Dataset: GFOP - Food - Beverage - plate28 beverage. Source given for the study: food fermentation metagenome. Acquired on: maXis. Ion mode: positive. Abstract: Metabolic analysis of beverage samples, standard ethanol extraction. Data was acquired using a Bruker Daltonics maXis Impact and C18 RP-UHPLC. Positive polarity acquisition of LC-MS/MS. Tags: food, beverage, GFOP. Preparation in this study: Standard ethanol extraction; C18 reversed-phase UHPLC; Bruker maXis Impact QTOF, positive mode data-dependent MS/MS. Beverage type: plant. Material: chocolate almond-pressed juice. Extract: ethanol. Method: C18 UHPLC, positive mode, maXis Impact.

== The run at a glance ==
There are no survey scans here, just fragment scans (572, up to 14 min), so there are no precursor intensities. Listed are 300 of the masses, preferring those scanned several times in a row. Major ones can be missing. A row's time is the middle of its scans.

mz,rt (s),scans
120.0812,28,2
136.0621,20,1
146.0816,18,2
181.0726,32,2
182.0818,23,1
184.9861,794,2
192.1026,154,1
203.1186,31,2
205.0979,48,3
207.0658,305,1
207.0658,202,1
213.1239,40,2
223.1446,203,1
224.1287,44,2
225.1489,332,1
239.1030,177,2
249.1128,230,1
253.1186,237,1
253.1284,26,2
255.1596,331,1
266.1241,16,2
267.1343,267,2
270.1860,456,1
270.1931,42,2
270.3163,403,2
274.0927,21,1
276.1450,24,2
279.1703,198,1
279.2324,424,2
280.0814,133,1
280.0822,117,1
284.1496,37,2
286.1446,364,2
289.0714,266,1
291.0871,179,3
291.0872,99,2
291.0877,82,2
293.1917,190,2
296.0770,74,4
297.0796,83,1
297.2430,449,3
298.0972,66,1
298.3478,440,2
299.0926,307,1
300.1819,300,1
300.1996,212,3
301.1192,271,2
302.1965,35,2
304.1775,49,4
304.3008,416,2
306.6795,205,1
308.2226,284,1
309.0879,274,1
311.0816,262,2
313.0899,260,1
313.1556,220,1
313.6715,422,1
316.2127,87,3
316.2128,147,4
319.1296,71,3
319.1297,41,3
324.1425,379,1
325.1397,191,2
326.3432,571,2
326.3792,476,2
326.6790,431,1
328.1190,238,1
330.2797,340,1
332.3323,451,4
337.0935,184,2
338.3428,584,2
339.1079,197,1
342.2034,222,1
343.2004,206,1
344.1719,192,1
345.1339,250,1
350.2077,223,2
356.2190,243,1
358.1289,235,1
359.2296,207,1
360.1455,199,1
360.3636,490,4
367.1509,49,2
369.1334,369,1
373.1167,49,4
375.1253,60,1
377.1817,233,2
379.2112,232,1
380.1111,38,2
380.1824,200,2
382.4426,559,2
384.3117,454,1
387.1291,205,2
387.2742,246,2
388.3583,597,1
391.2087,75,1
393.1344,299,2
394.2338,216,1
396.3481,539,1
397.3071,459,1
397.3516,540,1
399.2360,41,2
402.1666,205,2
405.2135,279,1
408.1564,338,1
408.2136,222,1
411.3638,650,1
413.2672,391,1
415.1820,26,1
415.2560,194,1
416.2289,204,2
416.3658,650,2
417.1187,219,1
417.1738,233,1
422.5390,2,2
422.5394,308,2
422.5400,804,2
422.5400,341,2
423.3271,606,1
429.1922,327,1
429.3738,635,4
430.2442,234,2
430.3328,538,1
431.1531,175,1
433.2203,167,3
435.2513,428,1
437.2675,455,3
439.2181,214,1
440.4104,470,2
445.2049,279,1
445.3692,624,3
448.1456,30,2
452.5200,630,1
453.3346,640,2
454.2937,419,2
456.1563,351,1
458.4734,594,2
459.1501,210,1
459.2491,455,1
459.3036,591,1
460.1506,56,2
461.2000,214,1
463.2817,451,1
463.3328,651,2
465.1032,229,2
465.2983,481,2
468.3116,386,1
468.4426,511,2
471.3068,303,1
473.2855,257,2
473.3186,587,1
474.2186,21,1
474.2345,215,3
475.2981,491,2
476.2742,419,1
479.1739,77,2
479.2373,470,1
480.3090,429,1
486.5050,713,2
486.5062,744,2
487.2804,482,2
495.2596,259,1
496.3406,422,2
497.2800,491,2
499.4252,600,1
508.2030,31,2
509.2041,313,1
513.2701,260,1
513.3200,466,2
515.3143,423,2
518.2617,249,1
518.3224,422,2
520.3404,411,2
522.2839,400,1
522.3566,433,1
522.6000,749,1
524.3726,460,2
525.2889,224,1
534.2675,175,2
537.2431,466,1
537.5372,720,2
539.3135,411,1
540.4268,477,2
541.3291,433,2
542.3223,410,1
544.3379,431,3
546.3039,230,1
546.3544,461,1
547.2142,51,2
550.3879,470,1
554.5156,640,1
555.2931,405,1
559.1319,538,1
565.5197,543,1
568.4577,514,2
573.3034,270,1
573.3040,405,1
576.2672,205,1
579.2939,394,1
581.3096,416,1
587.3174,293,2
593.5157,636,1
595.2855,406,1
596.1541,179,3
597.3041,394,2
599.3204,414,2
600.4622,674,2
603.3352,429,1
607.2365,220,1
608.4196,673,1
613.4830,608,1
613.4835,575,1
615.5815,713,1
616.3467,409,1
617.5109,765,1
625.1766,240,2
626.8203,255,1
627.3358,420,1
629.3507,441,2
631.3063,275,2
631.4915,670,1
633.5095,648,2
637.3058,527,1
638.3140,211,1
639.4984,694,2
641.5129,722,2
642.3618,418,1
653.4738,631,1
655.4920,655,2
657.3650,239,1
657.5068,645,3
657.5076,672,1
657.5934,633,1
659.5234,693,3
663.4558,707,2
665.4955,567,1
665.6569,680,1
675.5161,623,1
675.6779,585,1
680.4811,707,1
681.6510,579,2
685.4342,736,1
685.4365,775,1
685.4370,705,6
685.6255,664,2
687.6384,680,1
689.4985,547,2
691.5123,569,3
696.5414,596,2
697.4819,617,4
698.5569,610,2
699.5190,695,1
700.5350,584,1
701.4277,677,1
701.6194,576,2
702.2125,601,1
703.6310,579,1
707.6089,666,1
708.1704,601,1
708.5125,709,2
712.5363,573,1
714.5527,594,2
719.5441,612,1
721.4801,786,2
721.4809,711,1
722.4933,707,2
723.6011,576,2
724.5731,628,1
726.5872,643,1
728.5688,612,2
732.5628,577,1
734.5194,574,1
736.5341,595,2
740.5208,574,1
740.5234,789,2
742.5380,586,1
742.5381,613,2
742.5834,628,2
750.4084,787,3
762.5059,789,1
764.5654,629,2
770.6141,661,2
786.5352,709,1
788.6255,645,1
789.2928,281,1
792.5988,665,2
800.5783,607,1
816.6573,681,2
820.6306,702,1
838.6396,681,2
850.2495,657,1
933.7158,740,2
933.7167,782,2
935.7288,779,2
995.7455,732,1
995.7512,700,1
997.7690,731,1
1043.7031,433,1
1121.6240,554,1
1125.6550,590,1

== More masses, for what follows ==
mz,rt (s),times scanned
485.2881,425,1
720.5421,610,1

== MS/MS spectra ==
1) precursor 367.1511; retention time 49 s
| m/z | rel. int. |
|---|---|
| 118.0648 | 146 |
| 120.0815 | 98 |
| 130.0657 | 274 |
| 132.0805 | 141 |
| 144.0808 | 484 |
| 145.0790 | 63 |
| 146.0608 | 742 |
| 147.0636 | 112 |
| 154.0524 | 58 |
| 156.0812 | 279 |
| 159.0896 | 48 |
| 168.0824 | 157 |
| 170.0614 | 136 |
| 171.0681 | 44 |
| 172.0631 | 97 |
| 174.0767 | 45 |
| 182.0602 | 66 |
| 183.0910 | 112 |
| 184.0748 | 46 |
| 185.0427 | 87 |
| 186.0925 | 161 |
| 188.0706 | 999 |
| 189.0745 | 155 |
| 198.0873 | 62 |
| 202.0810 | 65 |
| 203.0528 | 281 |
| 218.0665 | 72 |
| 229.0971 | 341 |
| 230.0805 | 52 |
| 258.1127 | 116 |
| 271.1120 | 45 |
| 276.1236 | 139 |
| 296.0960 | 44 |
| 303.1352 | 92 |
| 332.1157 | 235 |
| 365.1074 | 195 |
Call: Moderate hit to 1-beta-D-Glucopyranosyl-L-tryptophan, OC(=O)C(N)Cc1cn(C2OC(CO)C(O)C(O)C2O)c2ccccc12; C17H22N2O7 as [M+H]+. The formula is firmer than the structure. Compound class: Nucleoside and nucleotide analogues.

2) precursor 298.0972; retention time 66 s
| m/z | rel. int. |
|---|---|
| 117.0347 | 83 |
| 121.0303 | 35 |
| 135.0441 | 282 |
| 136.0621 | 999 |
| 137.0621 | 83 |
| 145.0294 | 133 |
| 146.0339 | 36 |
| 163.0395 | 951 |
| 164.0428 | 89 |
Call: C11H15N5O3S, seen as [M+H]+; assigned to 5'-methylthioadenosine, CSCC1OC(n2cnc3c(N)ncnc32)C(O)C1O. Likely class: 5'-deoxyribonucleosides.
Chance of each structure for C11H15N5O3S [M+H]+: 5'-methylthioadenosine, CSCC1OC(n2cnc3c(N)ncnc32)C(O)C1O, p=96% | none of these, p=4%

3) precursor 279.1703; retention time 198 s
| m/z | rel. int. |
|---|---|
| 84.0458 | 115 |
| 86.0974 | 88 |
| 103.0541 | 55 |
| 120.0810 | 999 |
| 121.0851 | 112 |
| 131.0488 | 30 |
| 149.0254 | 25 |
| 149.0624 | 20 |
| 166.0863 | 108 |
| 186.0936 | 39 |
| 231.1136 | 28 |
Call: [M+H]+ of C15H22N2O3; a weak lead is H-Phe-Leu-OH, CC(C)CC(NC(=O)C(N)Cc1ccccc1)C(=O)O or something close to it. Likely class: Carboxylic acids and derivatives.

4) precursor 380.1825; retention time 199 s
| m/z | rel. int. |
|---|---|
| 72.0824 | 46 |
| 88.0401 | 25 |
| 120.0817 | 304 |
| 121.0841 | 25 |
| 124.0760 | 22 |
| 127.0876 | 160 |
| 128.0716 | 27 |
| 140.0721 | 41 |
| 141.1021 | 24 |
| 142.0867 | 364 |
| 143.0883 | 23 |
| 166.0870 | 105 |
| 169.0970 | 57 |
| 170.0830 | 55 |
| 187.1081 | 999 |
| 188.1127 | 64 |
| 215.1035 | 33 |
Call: [M+H]+ of C18H25N3O6; a weak lead is Asp-Val-Phe, CC(C)C(NC(=O)C(N)CC(=O)O)C(=O)NC(Cc1ccccc1)C(=O)O or something close to it. Likely class: Polypeptides.

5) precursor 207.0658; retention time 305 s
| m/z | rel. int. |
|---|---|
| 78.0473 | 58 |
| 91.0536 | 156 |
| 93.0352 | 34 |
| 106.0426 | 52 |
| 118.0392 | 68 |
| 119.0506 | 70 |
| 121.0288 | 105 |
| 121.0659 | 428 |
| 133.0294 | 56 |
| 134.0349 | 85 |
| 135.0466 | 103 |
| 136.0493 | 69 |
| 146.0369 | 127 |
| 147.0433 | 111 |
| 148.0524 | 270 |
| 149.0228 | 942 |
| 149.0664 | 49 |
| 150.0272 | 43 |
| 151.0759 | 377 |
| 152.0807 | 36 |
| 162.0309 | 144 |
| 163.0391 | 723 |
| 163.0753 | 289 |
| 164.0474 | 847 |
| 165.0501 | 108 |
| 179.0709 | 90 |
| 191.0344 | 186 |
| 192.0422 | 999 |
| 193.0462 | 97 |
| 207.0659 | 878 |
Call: Fragments: 163.0391 C9H7O3+, 151.0759 C9H11O2+, 121.0659 C8H9O+. Citropten, C11H10O4, [M+H]+, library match (level 2). SMILES COc1cc(OC)c2ccc(=O)oc2c1. (Phenylpropanoids and polyketides / Coumarins and derivatives)

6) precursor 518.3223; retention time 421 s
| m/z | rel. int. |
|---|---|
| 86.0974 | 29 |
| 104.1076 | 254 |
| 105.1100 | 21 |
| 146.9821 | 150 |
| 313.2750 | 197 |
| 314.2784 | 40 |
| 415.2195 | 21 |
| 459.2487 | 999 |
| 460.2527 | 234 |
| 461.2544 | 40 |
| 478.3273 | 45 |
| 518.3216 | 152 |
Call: Tentative: LPC 16:0 (C24H50NO7P, [M+Na]+). Class: lysophosphatidylcholine.

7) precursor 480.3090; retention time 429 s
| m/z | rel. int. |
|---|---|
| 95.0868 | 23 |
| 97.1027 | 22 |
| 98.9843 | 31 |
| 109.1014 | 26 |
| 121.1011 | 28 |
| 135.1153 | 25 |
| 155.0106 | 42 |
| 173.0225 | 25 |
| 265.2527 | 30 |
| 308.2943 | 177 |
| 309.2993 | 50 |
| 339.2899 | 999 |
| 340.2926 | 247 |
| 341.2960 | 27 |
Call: lysophosphatidylethanolamine; LPE 18:1; C23H46NO7P; [M+H]+.

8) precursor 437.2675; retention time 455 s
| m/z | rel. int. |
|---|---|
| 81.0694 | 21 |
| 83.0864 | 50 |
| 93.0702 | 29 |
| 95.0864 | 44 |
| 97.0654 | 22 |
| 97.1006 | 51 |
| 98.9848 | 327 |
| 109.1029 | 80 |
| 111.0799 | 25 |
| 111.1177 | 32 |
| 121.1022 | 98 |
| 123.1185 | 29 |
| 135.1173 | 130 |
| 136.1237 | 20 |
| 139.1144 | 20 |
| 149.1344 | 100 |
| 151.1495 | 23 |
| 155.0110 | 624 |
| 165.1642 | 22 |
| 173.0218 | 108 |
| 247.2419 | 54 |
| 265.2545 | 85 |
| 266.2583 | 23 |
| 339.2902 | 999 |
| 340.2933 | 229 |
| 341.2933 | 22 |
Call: Losses: H3O4P (phosphoric acid) to 339.2902. LPA 18:1, C21H41O7P, [M+H]+ (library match). Class: lysophosphatidic acid.

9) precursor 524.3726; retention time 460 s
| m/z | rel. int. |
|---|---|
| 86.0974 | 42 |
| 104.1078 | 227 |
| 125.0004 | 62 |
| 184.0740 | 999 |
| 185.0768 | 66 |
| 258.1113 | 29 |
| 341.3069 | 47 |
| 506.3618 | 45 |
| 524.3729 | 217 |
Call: Fragments are those of a lysophosphatidylcholine. Mass fits LPC 18:0, C26H54NO7P, as [M+H]+.

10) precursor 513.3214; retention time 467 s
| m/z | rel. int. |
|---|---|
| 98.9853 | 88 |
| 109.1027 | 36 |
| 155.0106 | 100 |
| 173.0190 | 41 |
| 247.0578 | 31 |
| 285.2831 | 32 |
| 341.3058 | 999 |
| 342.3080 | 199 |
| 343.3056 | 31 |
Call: Fragments: 341.3058 C21H41O3+, 155.0106 C3H8O5P+, 98.9853 H4O4P+. Probably LPG 18:0, C24H49O9P, as [M+H]+.

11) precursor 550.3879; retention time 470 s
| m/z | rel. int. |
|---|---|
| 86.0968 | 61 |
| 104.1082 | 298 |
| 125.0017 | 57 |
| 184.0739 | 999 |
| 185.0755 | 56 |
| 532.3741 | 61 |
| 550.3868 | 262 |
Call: LPC 20:1, C28H56NO7P, [M+H]+; lysophosphatidylcholine by its class-specific fragments.

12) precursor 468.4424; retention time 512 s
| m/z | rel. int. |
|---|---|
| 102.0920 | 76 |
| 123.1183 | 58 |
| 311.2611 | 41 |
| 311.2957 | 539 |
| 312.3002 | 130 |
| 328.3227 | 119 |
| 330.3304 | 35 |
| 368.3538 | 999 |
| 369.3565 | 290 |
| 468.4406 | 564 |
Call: Assigned ions: 368.3538 C23H46NO2+, 328.3227 C20H42NO2+, 311.2957 C20H39O2+, 102.0920 C5H12NO+. [M+H]+ of C29H57NO3; a weak lead is CCCCCCCCCCCCCCCCCC(=O)OCCN1C(C)(C)CC(O)CC1(C)C or something close to it. Likely class: Fatty Acyls.

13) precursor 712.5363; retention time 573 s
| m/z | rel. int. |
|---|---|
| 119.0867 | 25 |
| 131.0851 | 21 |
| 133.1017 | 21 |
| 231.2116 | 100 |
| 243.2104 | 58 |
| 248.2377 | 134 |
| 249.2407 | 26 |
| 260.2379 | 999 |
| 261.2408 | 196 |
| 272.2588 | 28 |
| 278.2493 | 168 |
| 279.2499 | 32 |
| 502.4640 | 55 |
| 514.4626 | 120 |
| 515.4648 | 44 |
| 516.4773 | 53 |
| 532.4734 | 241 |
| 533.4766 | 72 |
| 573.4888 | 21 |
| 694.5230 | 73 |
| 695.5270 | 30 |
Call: Tentatively the lipid HexCer 34:3;O3 (C40H73NO9, [M+H]+).

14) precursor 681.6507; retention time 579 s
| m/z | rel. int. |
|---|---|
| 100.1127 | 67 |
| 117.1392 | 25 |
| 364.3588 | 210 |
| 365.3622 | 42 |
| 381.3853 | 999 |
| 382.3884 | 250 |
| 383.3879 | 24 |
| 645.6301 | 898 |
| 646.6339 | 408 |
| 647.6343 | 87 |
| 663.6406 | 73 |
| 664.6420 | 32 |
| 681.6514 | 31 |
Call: [M+H]+ of C42H84N2O4; a weak lead is CCCCCCC(O)CCCCCCCCCCC(=O)NCCCCCCNC(=O)CCCCCCCCCCC(O)CCCCCC or something close to it. Likely class: Fatty Acyls.

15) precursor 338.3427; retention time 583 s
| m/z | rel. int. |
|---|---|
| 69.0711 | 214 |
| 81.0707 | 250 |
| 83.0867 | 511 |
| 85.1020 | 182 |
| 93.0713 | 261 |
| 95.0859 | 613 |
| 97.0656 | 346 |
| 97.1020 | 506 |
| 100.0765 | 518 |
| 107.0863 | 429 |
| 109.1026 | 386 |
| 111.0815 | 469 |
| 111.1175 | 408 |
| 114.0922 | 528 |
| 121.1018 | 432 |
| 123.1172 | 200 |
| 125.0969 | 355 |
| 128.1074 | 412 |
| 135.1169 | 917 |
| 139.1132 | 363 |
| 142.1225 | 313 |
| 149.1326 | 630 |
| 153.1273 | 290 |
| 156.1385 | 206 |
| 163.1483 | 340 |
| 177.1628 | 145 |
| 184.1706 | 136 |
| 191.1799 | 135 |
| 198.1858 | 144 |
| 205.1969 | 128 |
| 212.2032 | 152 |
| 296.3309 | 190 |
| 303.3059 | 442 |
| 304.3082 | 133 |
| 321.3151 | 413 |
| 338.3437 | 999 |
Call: Fragments: 149.1326 C11H17+, 135.1169 C10H15+. Lipid FA 22:1 amide (C22H43NO, [M+H]+), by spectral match. (fatty acid amide)

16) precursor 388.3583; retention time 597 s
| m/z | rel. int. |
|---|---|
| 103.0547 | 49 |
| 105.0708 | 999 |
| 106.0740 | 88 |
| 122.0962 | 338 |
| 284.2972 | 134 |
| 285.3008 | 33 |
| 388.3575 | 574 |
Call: [M+H]+ of C26H45NO; a weak lead is N-(2-phenylethyl)octadecanamide, CCCCCCCCCCCCCCCCCC(=O)NCCc1ccccc1 or something close to it. This structure is predicted, not taken from a compound database. Likely class: Fatty Acyls.

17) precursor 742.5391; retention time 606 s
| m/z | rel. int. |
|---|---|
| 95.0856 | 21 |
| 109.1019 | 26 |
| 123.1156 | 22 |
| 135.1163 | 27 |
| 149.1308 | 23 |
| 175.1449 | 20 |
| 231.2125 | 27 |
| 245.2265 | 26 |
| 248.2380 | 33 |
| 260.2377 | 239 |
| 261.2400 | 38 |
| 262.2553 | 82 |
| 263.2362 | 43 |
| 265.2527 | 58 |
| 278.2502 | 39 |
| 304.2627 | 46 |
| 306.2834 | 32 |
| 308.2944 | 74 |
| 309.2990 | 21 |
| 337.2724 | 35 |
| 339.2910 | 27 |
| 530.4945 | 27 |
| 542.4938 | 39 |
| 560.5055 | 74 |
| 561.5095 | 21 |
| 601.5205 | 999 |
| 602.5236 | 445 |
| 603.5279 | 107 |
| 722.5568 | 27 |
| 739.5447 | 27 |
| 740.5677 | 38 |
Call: Fragment formulas: 601.5205 C39H69O4+, 560.5055 C36H66NO3+, 308.2944 C20H38NO+, 260.2377 C18H30N+. [M+H]+ of PE 36:3, C41H76NO8P (rule-based lipid annotation).

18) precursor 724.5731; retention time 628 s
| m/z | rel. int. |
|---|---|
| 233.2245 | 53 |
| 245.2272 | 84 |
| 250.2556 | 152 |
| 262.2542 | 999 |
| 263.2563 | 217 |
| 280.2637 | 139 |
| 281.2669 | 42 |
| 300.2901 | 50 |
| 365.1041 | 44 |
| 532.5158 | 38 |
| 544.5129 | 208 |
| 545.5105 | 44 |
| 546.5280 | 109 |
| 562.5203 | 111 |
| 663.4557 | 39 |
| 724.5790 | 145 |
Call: Fragment formulas: 562.5203 C36H68NO3+, 544.5129 C36H66NO2+, 280.2637 C18H34NO+, 262.2542 C18H32N+. Tentatively the lipid HexCer 36:3;O2 (C42H77NO8, [M+H]+).

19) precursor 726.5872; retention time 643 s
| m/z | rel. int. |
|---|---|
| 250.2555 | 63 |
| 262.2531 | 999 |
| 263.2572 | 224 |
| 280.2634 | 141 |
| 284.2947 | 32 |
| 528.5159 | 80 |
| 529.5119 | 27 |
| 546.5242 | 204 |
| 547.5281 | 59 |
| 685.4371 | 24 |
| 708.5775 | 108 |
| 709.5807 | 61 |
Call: Tentatively the lipid HexCer 36:2;O2 (C42H79NO8, [M+H]+).

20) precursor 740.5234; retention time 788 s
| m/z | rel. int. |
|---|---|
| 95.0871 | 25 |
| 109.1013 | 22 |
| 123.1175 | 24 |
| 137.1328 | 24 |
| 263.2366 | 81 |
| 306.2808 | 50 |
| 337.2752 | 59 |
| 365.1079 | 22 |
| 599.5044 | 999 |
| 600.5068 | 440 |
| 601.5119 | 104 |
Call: phosphatidylethanolamine; PE 36:4; C41H74NO8P; [M+H]+.

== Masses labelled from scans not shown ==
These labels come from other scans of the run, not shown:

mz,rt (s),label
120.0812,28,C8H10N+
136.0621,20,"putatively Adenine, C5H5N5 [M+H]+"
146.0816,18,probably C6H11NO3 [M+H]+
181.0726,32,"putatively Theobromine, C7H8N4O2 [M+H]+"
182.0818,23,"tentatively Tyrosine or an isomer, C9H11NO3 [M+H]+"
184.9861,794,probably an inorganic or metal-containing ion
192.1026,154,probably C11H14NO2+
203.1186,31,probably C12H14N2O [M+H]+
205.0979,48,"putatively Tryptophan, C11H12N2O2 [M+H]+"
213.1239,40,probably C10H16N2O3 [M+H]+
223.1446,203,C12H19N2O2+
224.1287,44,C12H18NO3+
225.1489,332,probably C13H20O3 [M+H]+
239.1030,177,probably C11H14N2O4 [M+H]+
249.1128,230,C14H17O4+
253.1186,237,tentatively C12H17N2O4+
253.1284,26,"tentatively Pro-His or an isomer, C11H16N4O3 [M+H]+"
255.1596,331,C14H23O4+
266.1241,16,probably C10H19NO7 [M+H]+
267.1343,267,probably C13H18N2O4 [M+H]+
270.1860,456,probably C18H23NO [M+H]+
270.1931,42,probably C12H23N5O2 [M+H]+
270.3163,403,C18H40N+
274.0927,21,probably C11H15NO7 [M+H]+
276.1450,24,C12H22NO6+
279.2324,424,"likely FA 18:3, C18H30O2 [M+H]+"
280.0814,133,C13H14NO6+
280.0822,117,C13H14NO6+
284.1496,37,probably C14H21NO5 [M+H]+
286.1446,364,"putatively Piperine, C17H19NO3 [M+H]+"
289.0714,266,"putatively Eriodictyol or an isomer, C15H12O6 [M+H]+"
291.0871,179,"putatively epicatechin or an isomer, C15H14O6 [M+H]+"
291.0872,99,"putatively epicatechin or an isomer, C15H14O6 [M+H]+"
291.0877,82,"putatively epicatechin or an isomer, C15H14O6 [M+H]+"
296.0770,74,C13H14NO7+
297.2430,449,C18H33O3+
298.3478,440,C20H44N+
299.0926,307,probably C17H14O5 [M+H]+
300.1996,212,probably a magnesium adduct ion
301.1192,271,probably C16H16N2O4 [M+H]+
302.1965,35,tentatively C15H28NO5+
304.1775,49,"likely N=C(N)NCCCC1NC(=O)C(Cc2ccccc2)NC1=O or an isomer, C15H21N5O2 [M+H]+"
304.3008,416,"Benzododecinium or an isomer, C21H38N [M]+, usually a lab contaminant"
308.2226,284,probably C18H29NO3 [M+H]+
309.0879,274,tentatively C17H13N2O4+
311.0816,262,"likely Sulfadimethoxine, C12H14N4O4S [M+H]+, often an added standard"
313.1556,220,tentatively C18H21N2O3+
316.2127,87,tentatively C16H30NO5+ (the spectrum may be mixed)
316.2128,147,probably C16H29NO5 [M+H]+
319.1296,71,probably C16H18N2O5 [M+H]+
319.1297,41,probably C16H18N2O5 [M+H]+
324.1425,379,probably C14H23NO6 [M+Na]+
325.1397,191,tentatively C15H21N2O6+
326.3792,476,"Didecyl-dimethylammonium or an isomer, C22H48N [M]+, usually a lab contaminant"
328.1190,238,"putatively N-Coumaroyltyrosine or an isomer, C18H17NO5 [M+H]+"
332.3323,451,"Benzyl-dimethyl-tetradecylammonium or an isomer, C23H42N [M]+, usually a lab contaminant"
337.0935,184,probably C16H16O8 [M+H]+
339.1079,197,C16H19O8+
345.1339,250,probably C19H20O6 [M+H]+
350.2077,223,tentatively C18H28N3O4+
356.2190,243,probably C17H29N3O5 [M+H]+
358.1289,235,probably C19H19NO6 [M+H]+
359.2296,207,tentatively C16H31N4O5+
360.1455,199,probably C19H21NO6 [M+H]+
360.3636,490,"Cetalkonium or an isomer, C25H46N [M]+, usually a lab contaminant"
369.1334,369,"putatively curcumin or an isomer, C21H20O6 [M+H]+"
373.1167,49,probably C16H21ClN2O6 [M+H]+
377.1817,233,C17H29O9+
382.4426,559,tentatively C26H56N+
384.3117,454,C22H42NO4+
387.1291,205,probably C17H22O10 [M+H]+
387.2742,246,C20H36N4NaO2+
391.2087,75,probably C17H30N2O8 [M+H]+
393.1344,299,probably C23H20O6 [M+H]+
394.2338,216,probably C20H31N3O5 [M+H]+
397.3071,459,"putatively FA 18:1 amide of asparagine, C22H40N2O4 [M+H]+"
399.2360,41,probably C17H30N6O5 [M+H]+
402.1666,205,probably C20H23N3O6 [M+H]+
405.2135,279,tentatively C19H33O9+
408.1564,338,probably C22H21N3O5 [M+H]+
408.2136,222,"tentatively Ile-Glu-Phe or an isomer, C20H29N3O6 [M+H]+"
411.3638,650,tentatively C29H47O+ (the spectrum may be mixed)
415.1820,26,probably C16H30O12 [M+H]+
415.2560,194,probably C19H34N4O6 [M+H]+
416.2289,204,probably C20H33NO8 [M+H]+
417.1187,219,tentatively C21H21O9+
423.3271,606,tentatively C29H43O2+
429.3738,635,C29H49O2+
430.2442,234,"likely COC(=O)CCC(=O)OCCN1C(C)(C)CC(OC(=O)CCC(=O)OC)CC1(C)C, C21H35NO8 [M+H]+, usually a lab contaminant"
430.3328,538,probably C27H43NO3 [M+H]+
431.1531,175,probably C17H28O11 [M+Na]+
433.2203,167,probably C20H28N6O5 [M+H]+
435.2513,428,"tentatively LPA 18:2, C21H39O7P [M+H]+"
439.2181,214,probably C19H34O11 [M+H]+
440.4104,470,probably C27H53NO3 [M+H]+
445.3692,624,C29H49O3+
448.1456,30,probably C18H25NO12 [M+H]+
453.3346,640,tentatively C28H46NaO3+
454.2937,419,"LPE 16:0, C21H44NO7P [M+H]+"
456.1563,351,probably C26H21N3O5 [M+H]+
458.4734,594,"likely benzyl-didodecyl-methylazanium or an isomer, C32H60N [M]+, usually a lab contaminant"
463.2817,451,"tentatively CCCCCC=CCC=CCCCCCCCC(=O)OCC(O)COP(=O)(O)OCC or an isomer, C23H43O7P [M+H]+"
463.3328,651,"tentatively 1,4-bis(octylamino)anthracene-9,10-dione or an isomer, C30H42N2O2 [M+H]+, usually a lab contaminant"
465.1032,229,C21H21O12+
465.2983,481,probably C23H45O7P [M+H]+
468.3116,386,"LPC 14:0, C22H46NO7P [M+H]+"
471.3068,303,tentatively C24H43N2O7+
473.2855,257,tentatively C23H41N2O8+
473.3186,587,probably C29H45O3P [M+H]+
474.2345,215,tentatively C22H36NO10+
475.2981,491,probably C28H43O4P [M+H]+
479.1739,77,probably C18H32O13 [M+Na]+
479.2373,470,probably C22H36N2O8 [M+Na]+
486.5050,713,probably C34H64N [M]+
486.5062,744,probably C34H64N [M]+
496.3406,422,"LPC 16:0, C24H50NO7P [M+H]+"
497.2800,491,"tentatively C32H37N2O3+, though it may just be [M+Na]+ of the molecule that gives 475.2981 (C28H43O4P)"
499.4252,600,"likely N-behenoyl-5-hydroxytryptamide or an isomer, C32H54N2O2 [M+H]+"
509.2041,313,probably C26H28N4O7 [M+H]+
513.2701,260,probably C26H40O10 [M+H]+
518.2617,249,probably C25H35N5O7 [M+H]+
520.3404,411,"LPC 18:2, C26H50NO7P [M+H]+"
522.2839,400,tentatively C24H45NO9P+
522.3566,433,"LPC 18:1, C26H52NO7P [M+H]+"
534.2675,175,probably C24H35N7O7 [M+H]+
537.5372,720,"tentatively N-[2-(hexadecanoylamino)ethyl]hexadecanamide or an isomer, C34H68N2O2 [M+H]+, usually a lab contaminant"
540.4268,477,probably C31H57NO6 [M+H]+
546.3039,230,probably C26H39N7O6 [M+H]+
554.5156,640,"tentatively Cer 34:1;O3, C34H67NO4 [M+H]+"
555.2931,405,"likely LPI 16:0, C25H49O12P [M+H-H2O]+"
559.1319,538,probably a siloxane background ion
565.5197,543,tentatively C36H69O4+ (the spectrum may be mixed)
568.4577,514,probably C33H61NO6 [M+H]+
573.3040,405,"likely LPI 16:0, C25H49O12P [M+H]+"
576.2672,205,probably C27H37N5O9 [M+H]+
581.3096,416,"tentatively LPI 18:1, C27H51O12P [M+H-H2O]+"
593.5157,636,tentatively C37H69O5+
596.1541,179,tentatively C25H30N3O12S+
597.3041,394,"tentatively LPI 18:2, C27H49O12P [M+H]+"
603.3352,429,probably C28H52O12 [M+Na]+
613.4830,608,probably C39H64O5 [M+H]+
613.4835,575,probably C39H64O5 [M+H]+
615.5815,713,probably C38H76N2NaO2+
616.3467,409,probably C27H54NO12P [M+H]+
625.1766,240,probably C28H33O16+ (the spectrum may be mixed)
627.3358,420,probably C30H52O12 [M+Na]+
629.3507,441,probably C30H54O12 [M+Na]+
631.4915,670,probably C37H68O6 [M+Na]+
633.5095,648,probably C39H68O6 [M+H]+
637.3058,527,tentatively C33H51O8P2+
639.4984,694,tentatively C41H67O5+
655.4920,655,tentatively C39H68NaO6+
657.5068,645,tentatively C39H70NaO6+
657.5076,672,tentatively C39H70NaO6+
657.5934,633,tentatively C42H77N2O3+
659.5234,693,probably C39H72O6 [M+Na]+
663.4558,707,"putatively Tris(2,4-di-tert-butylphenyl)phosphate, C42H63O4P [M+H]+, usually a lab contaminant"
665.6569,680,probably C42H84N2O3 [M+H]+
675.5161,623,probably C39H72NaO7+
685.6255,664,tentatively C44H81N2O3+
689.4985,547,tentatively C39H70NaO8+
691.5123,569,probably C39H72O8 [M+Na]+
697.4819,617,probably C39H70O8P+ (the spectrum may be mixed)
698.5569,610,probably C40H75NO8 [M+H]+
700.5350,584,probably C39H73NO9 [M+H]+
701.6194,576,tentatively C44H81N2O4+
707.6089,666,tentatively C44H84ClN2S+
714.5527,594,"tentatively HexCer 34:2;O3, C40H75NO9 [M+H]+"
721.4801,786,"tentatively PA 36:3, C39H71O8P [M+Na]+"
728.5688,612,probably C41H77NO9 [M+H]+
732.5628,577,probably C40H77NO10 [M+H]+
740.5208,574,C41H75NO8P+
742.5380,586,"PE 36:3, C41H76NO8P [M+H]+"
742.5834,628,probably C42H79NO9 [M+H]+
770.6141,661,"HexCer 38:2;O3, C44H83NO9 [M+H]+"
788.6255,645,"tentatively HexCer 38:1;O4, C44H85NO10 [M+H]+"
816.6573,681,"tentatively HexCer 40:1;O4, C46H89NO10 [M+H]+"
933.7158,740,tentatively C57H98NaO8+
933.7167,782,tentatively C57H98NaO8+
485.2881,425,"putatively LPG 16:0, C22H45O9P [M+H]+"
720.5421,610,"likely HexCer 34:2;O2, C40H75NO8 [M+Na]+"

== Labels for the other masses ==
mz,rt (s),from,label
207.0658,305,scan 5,"putatively Citropten, C11H10O4 [M+H]+"
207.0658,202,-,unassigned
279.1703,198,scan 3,"tentatively H-Phe-Leu-OH or an isomer, C15H22N2O3 [M+H]+"
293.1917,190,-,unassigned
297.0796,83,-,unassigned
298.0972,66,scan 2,"5'-methylthioadenosine, C11H15N5O3S [M+H]+"
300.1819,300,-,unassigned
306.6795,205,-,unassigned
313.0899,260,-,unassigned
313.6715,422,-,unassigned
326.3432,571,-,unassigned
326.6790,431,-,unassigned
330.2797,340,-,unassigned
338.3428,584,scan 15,"putatively FA 22:1 amide, C22H43NO [M+H]+, usually a lab contaminant"
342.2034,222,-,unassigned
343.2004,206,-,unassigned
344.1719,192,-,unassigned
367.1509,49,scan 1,"tentatively 1-beta-D-Glucopyranosyl-L-tryptophan or an isomer, C17H22N2O7 [M+H]+"
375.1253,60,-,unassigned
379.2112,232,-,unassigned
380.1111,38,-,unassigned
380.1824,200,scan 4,"tentatively Asp-Val-Phe or an isomer, C18H25N3O6 [M+H]+"
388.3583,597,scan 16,"tentatively N-(2-phenylethyl)octadecanamide or an isomer, C26H45NO [M+H]+"
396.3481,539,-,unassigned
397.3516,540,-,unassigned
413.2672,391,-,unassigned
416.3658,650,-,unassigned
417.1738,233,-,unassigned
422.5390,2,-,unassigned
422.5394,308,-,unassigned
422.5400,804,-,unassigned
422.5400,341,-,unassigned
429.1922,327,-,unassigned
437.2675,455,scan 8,"putatively LPA 18:1, C21H41O7P [M+H]+"
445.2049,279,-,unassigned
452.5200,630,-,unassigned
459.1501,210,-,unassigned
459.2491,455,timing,probably [M+Na]+ of the molecule that gives 437.2675 (putatively LPA 18:1)
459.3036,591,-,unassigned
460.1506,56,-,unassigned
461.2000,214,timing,probably [M+Na]+ of the molecule that gives 439.2181 (C19H34O11)
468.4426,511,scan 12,"tentatively CCCCCCCCCCCCCCCCCC(=O)OCCN1C(C)(C)CC(O)CC1(C)C or an isomer, C29H57NO3 [M+H]+, usually a lab contaminant"
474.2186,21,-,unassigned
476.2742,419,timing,probably [M+Na]+ of the molecule that gives 454.2937 (LPE 16:0)
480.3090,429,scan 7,"LPE 18:1, C23H46NO7P [M+H]+"
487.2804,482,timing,probably [M+Na]+ of the molecule that gives 465.2983 (C23H45O7P)
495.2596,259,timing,probably [M+H-H2O]+ of the molecule that gives 513.2701 (C26H40O10)
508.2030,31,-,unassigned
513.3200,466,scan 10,"likely LPG 18:0, C24H49O9P [M+H]+"
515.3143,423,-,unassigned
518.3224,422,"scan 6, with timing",probably [M+Na]+ of the molecule that gives 496.3406 (LPC 16:0)
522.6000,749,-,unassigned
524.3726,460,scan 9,"LPC 18:0, C26H54NO7P [M+H]+"
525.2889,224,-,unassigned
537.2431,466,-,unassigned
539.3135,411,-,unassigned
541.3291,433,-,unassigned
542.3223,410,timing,probably [M+Na]+ of the molecule that gives 520.3404 (LPC 18:2)
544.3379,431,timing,probably [M+Na]+ of the molecule that gives 522.3566 (LPC 18:1)
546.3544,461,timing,probably [M+Na]+ of the molecule that gives 524.3726 (LPC 18:0)
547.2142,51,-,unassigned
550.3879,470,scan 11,"LPC 20:1, C28H56NO7P [M+H]+"
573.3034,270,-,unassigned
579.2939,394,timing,probably [M+H-H2O]+ of the molecule that gives 597.3041 (tentatively LPI 18:2)
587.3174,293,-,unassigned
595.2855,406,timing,probably [M+Na]+ of the molecule that gives 573.3040 (likely LPI 16:0)
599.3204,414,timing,probably [M+H]+ of the molecule that gives 581.3096 (tentatively LPI 18:1)
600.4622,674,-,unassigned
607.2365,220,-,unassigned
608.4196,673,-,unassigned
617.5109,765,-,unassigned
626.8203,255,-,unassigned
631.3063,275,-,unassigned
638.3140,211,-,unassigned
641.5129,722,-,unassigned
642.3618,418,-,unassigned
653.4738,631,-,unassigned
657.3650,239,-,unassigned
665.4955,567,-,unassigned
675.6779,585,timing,"probably [2M+H]+ of the molecule that gives 338.3428 (putatively FA 22:1 amide), usually a lab contaminant"
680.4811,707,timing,"probably [M+NH4]+ of the molecule that gives 663.4558 (putatively Tris(2,4-di-tert-butylphenyl)phosphate), usually a lab contaminant"
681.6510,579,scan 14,"tentatively CCCCCCC(O)CCCCCCCCCCC(=O)NCCCCCCNC(=O)CCCCCCCCCCC(O)CCCCCC or an isomer, C42H84N2O4 [M+H]+, usually a lab contaminant"
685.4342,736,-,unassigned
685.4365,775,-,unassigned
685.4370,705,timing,"probably [M+Na]+ of the molecule that gives 663.4558 (putatively Tris(2,4-di-tert-butylphenyl)phosphate), usually a lab contaminant"
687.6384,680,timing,probably [M+Na]+ of the molecule that gives 665.6569 (C42H84N2O3)
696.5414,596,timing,probably [M+H-H2O]+ of the molecule that gives 714.5527 (tentatively HexCer 34:2;O3)
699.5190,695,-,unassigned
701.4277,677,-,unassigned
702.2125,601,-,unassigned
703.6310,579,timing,"probably [M+Na]+ of the molecule that gives 681.6510 (C42H84N2O4), usually a lab contaminant"
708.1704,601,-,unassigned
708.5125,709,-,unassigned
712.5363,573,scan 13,"tentatively HexCer 34:3;O3, C40H73NO9 [M+H]+"
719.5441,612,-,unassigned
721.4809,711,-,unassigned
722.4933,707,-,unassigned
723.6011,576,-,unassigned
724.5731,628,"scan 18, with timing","tentatively HexCer 36:3;O2, C42H77NO8 [M+H]+, though it may just be [M+H-H2O]+ of the molecule that gives 742.5834 (C42H79NO9)"
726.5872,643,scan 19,"tentatively HexCer 36:2;O2, C42H79NO8 [M+H]+"
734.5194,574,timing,probably [M+Na]+ of the molecule that gives 712.5363 (tentatively HexCer 34:3;O3)
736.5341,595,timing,probably [M+Na]+ of the molecule that gives 714.5527 (tentatively HexCer 34:2;O3)
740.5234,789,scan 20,"PE 36:4, C41H74NO8P [M+H]+"
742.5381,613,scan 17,"PE 36:3, C41H76NO8P [M+H]+"
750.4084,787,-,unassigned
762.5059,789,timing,probably [M+Na]+ of the molecule that gives 740.5234 (PE 36:4)
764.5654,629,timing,probably [M+Na]+ of the molecule that gives 742.5834 (C42H79NO9)
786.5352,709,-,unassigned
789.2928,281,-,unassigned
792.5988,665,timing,probably [M+Na]+ of the molecule that gives 770.6141 (HexCer 38:2;O3)
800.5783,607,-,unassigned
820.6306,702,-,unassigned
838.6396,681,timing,probably [M+Na]+ of the molecule that gives 816.6573 (tentatively HexCer 40:1;O4)
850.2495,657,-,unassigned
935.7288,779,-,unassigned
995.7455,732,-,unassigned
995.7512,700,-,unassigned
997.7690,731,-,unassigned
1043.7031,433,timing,probably [2M+H]+ of the molecule that gives 522.3566 (LPC 18:1)
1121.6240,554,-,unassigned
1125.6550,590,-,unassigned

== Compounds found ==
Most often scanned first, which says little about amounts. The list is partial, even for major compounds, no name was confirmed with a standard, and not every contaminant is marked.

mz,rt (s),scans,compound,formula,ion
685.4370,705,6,"putatively Tris(2,4-di-tert-butylphenyl)phosphate, usually a lab contaminant",C42H63O4P,probably [M+Na]+
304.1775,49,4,likely N=C(N)NCCCC1NC(=O)C(Cc2ccccc2)NC1=O or an isomer,C15H21N5O2,[M+H]+
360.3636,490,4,"Cetalkonium or an isomer, usually a lab contaminant",C25H46N,[M]+
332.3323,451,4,"Benzyl-dimethyl-tetradecylammonium or an isomer, usually a lab contaminant",C23H42N,[M]+
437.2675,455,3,putatively LPA 18:1,C21H41O7P,[M+H]+
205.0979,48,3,putatively Tryptophan,C11H12N2O2,[M+H]+
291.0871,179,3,putatively epicatechin or an isomer,C15H14O6,[M+H]+
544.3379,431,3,LPC 18:1,C26H52NO7P,probably [M+Na]+
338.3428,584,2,"putatively FA 22:1 amide, usually a lab contaminant",C22H43NO,[M+H]+
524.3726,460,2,LPC 18:0,C26H54NO7P,[M+H]+
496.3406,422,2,LPC 16:0,C24H50NO7P,[M+H]+
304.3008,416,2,"Benzododecinium or an isomer, usually a lab contaminant",C21H38N,[M]+
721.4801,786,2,tentatively PA 36:3,C39H71O8P,[M+Na]+
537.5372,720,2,"tentatively N-[2-(hexadecanoylamino)ethyl]hexadecanamide or an isomer, usually a lab contaminant",C34H68N2O2,[M+H]+
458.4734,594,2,"likely benzyl-didodecyl-methylazanium or an isomer, usually a lab contaminant",C32H60N,[M]+
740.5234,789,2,PE 36:4,C41H74NO8P,[M+H]+
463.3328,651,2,"tentatively 1,4-bis(octylamino)anthracene-9,10-dione or an isomer, usually a lab contaminant",C30H42N2O2,[M+H]+
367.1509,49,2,tentatively 1-beta-D-Glucopyranosyl-L-tryptophan or an isomer,C17H22N2O7,[M+H]+
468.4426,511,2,"tentatively CCCCCCCCCCCCCCCCCC(=O)OCCN1C(C)(C)CC(O)CC1(C)C or an isomer, usually a lab contaminant",C29H57NO3,[M+H]+
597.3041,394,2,tentatively LPI 18:2,C27H49O12P,[M+H]+
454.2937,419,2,LPE 16:0,C21H44NO7P,[M+H]+
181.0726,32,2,putatively Theobromine,C7H8N4O2,[M+H]+
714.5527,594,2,tentatively HexCer 34:2;O3,C40H75NO9,[M+H]+
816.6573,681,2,tentatively HexCer 40:1;O4,C46H89NO10,[M+H]+
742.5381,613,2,PE 36:3,C41H76NO8P,[M+H]+
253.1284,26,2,tentatively Pro-His or an isomer,C11H16N4O3,[M+H]+
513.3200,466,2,likely LPG 18:0,C24H49O9P,[M+H]+
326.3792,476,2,"Didecyl-dimethylammonium or an isomer, usually a lab contaminant",C22H48N,[M]+
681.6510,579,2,"tentatively CCCCCCC(O)CCCCCCCCCCC(=O)NCCCCCCNC(=O)CCCCCCCCCCC(O)CCCCCC or an isomer, usually a lab contaminant",C42H84N2O4,[M+H]+
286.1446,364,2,putatively Piperine,C17H19NO3,[M+H]+
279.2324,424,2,likely FA 18:3,C18H30O2,[M+H]+
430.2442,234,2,"likely COC(=O)CCC(=O)OCCN1C(C)(C)CC(OC(=O)CCC(=O)OC)CC1(C)C, usually a lab contaminant",C21H35NO8,[M+H]+
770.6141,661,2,HexCer 38:2;O3,C44H83NO9,[M+H]+
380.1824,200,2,tentatively Asp-Val-Phe or an isomer,C18H25N3O6,[M+H]+
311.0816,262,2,"likely Sulfadimethoxine, often an added standard",C12H14N4O4S,[M+H]+
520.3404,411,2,LPC 18:2,C26H50NO7P,[M+H]+
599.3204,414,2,tentatively LPI 18:1,C27H51O12P,probably [M+H]+
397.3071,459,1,putatively FA 18:1 amide of asparagine,C22H40N2O4,[M+H]+
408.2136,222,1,tentatively Ile-Glu-Phe or an isomer,C20H29N3O6,[M+H]+
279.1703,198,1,tentatively H-Phe-Leu-OH or an isomer,C15H22N2O3,[M+H]+
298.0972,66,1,5'-methylthioadenosine,C11H15N5O3S,[M+H]+
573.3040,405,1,likely LPI 16:0,C25H49O12P,[M+H]+
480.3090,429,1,LPE 18:1,C23H46NO7P,[M+H]+
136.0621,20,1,putatively Adenine,C5H5N5,[M+H]+
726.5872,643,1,tentatively HexCer 36:2;O2,C42H79NO8,[M+H]+
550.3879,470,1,LPC 20:1,C28H56NO7P,[M+H]+
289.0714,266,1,putatively Eriodictyol or an isomer,C15H12O6,[M+H]+
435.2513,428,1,tentatively LPA 18:2,C21H39O7P,[M+H]+
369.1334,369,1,putatively curcumin or an isomer,C21H20O6,[M+H]+
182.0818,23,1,tentatively Tyrosine or an isomer,C9H11NO3,[M+H]+
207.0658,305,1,putatively Citropten,C11H10O4,[M+H]+
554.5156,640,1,tentatively Cer 34:1;O3,C34H67NO4,[M+H]+
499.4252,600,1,likely N-behenoyl-5-hydroxytryptamide or an isomer,C32H54N2O2,[M+H]+
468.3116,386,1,LPC 14:0,C22H46NO7P,[M+H]+
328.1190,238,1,putatively N-Coumaroyltyrosine or an isomer,C18H17NO5,[M+H]+
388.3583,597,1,tentatively N-(2-phenylethyl)octadecanamide or an isomer,C26H45NO,[M+H]+
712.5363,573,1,tentatively HexCer 34:3;O3,C40H73NO9,[M+H]+
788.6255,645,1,tentatively HexCer 38:1;O4,C44H85NO10,[M+H]+
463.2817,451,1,tentatively CCCCCC=CCC=CCCCCCCCC(=O)OCC(O)COP(=O)(O)OCC or an isomer,C23H43O7P,[M+H]+
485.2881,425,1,putatively LPG 16:0,C22H45O9P,[M+H]+
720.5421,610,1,likely HexCer 34:2;O2,C40H75NO8,[M+Na]+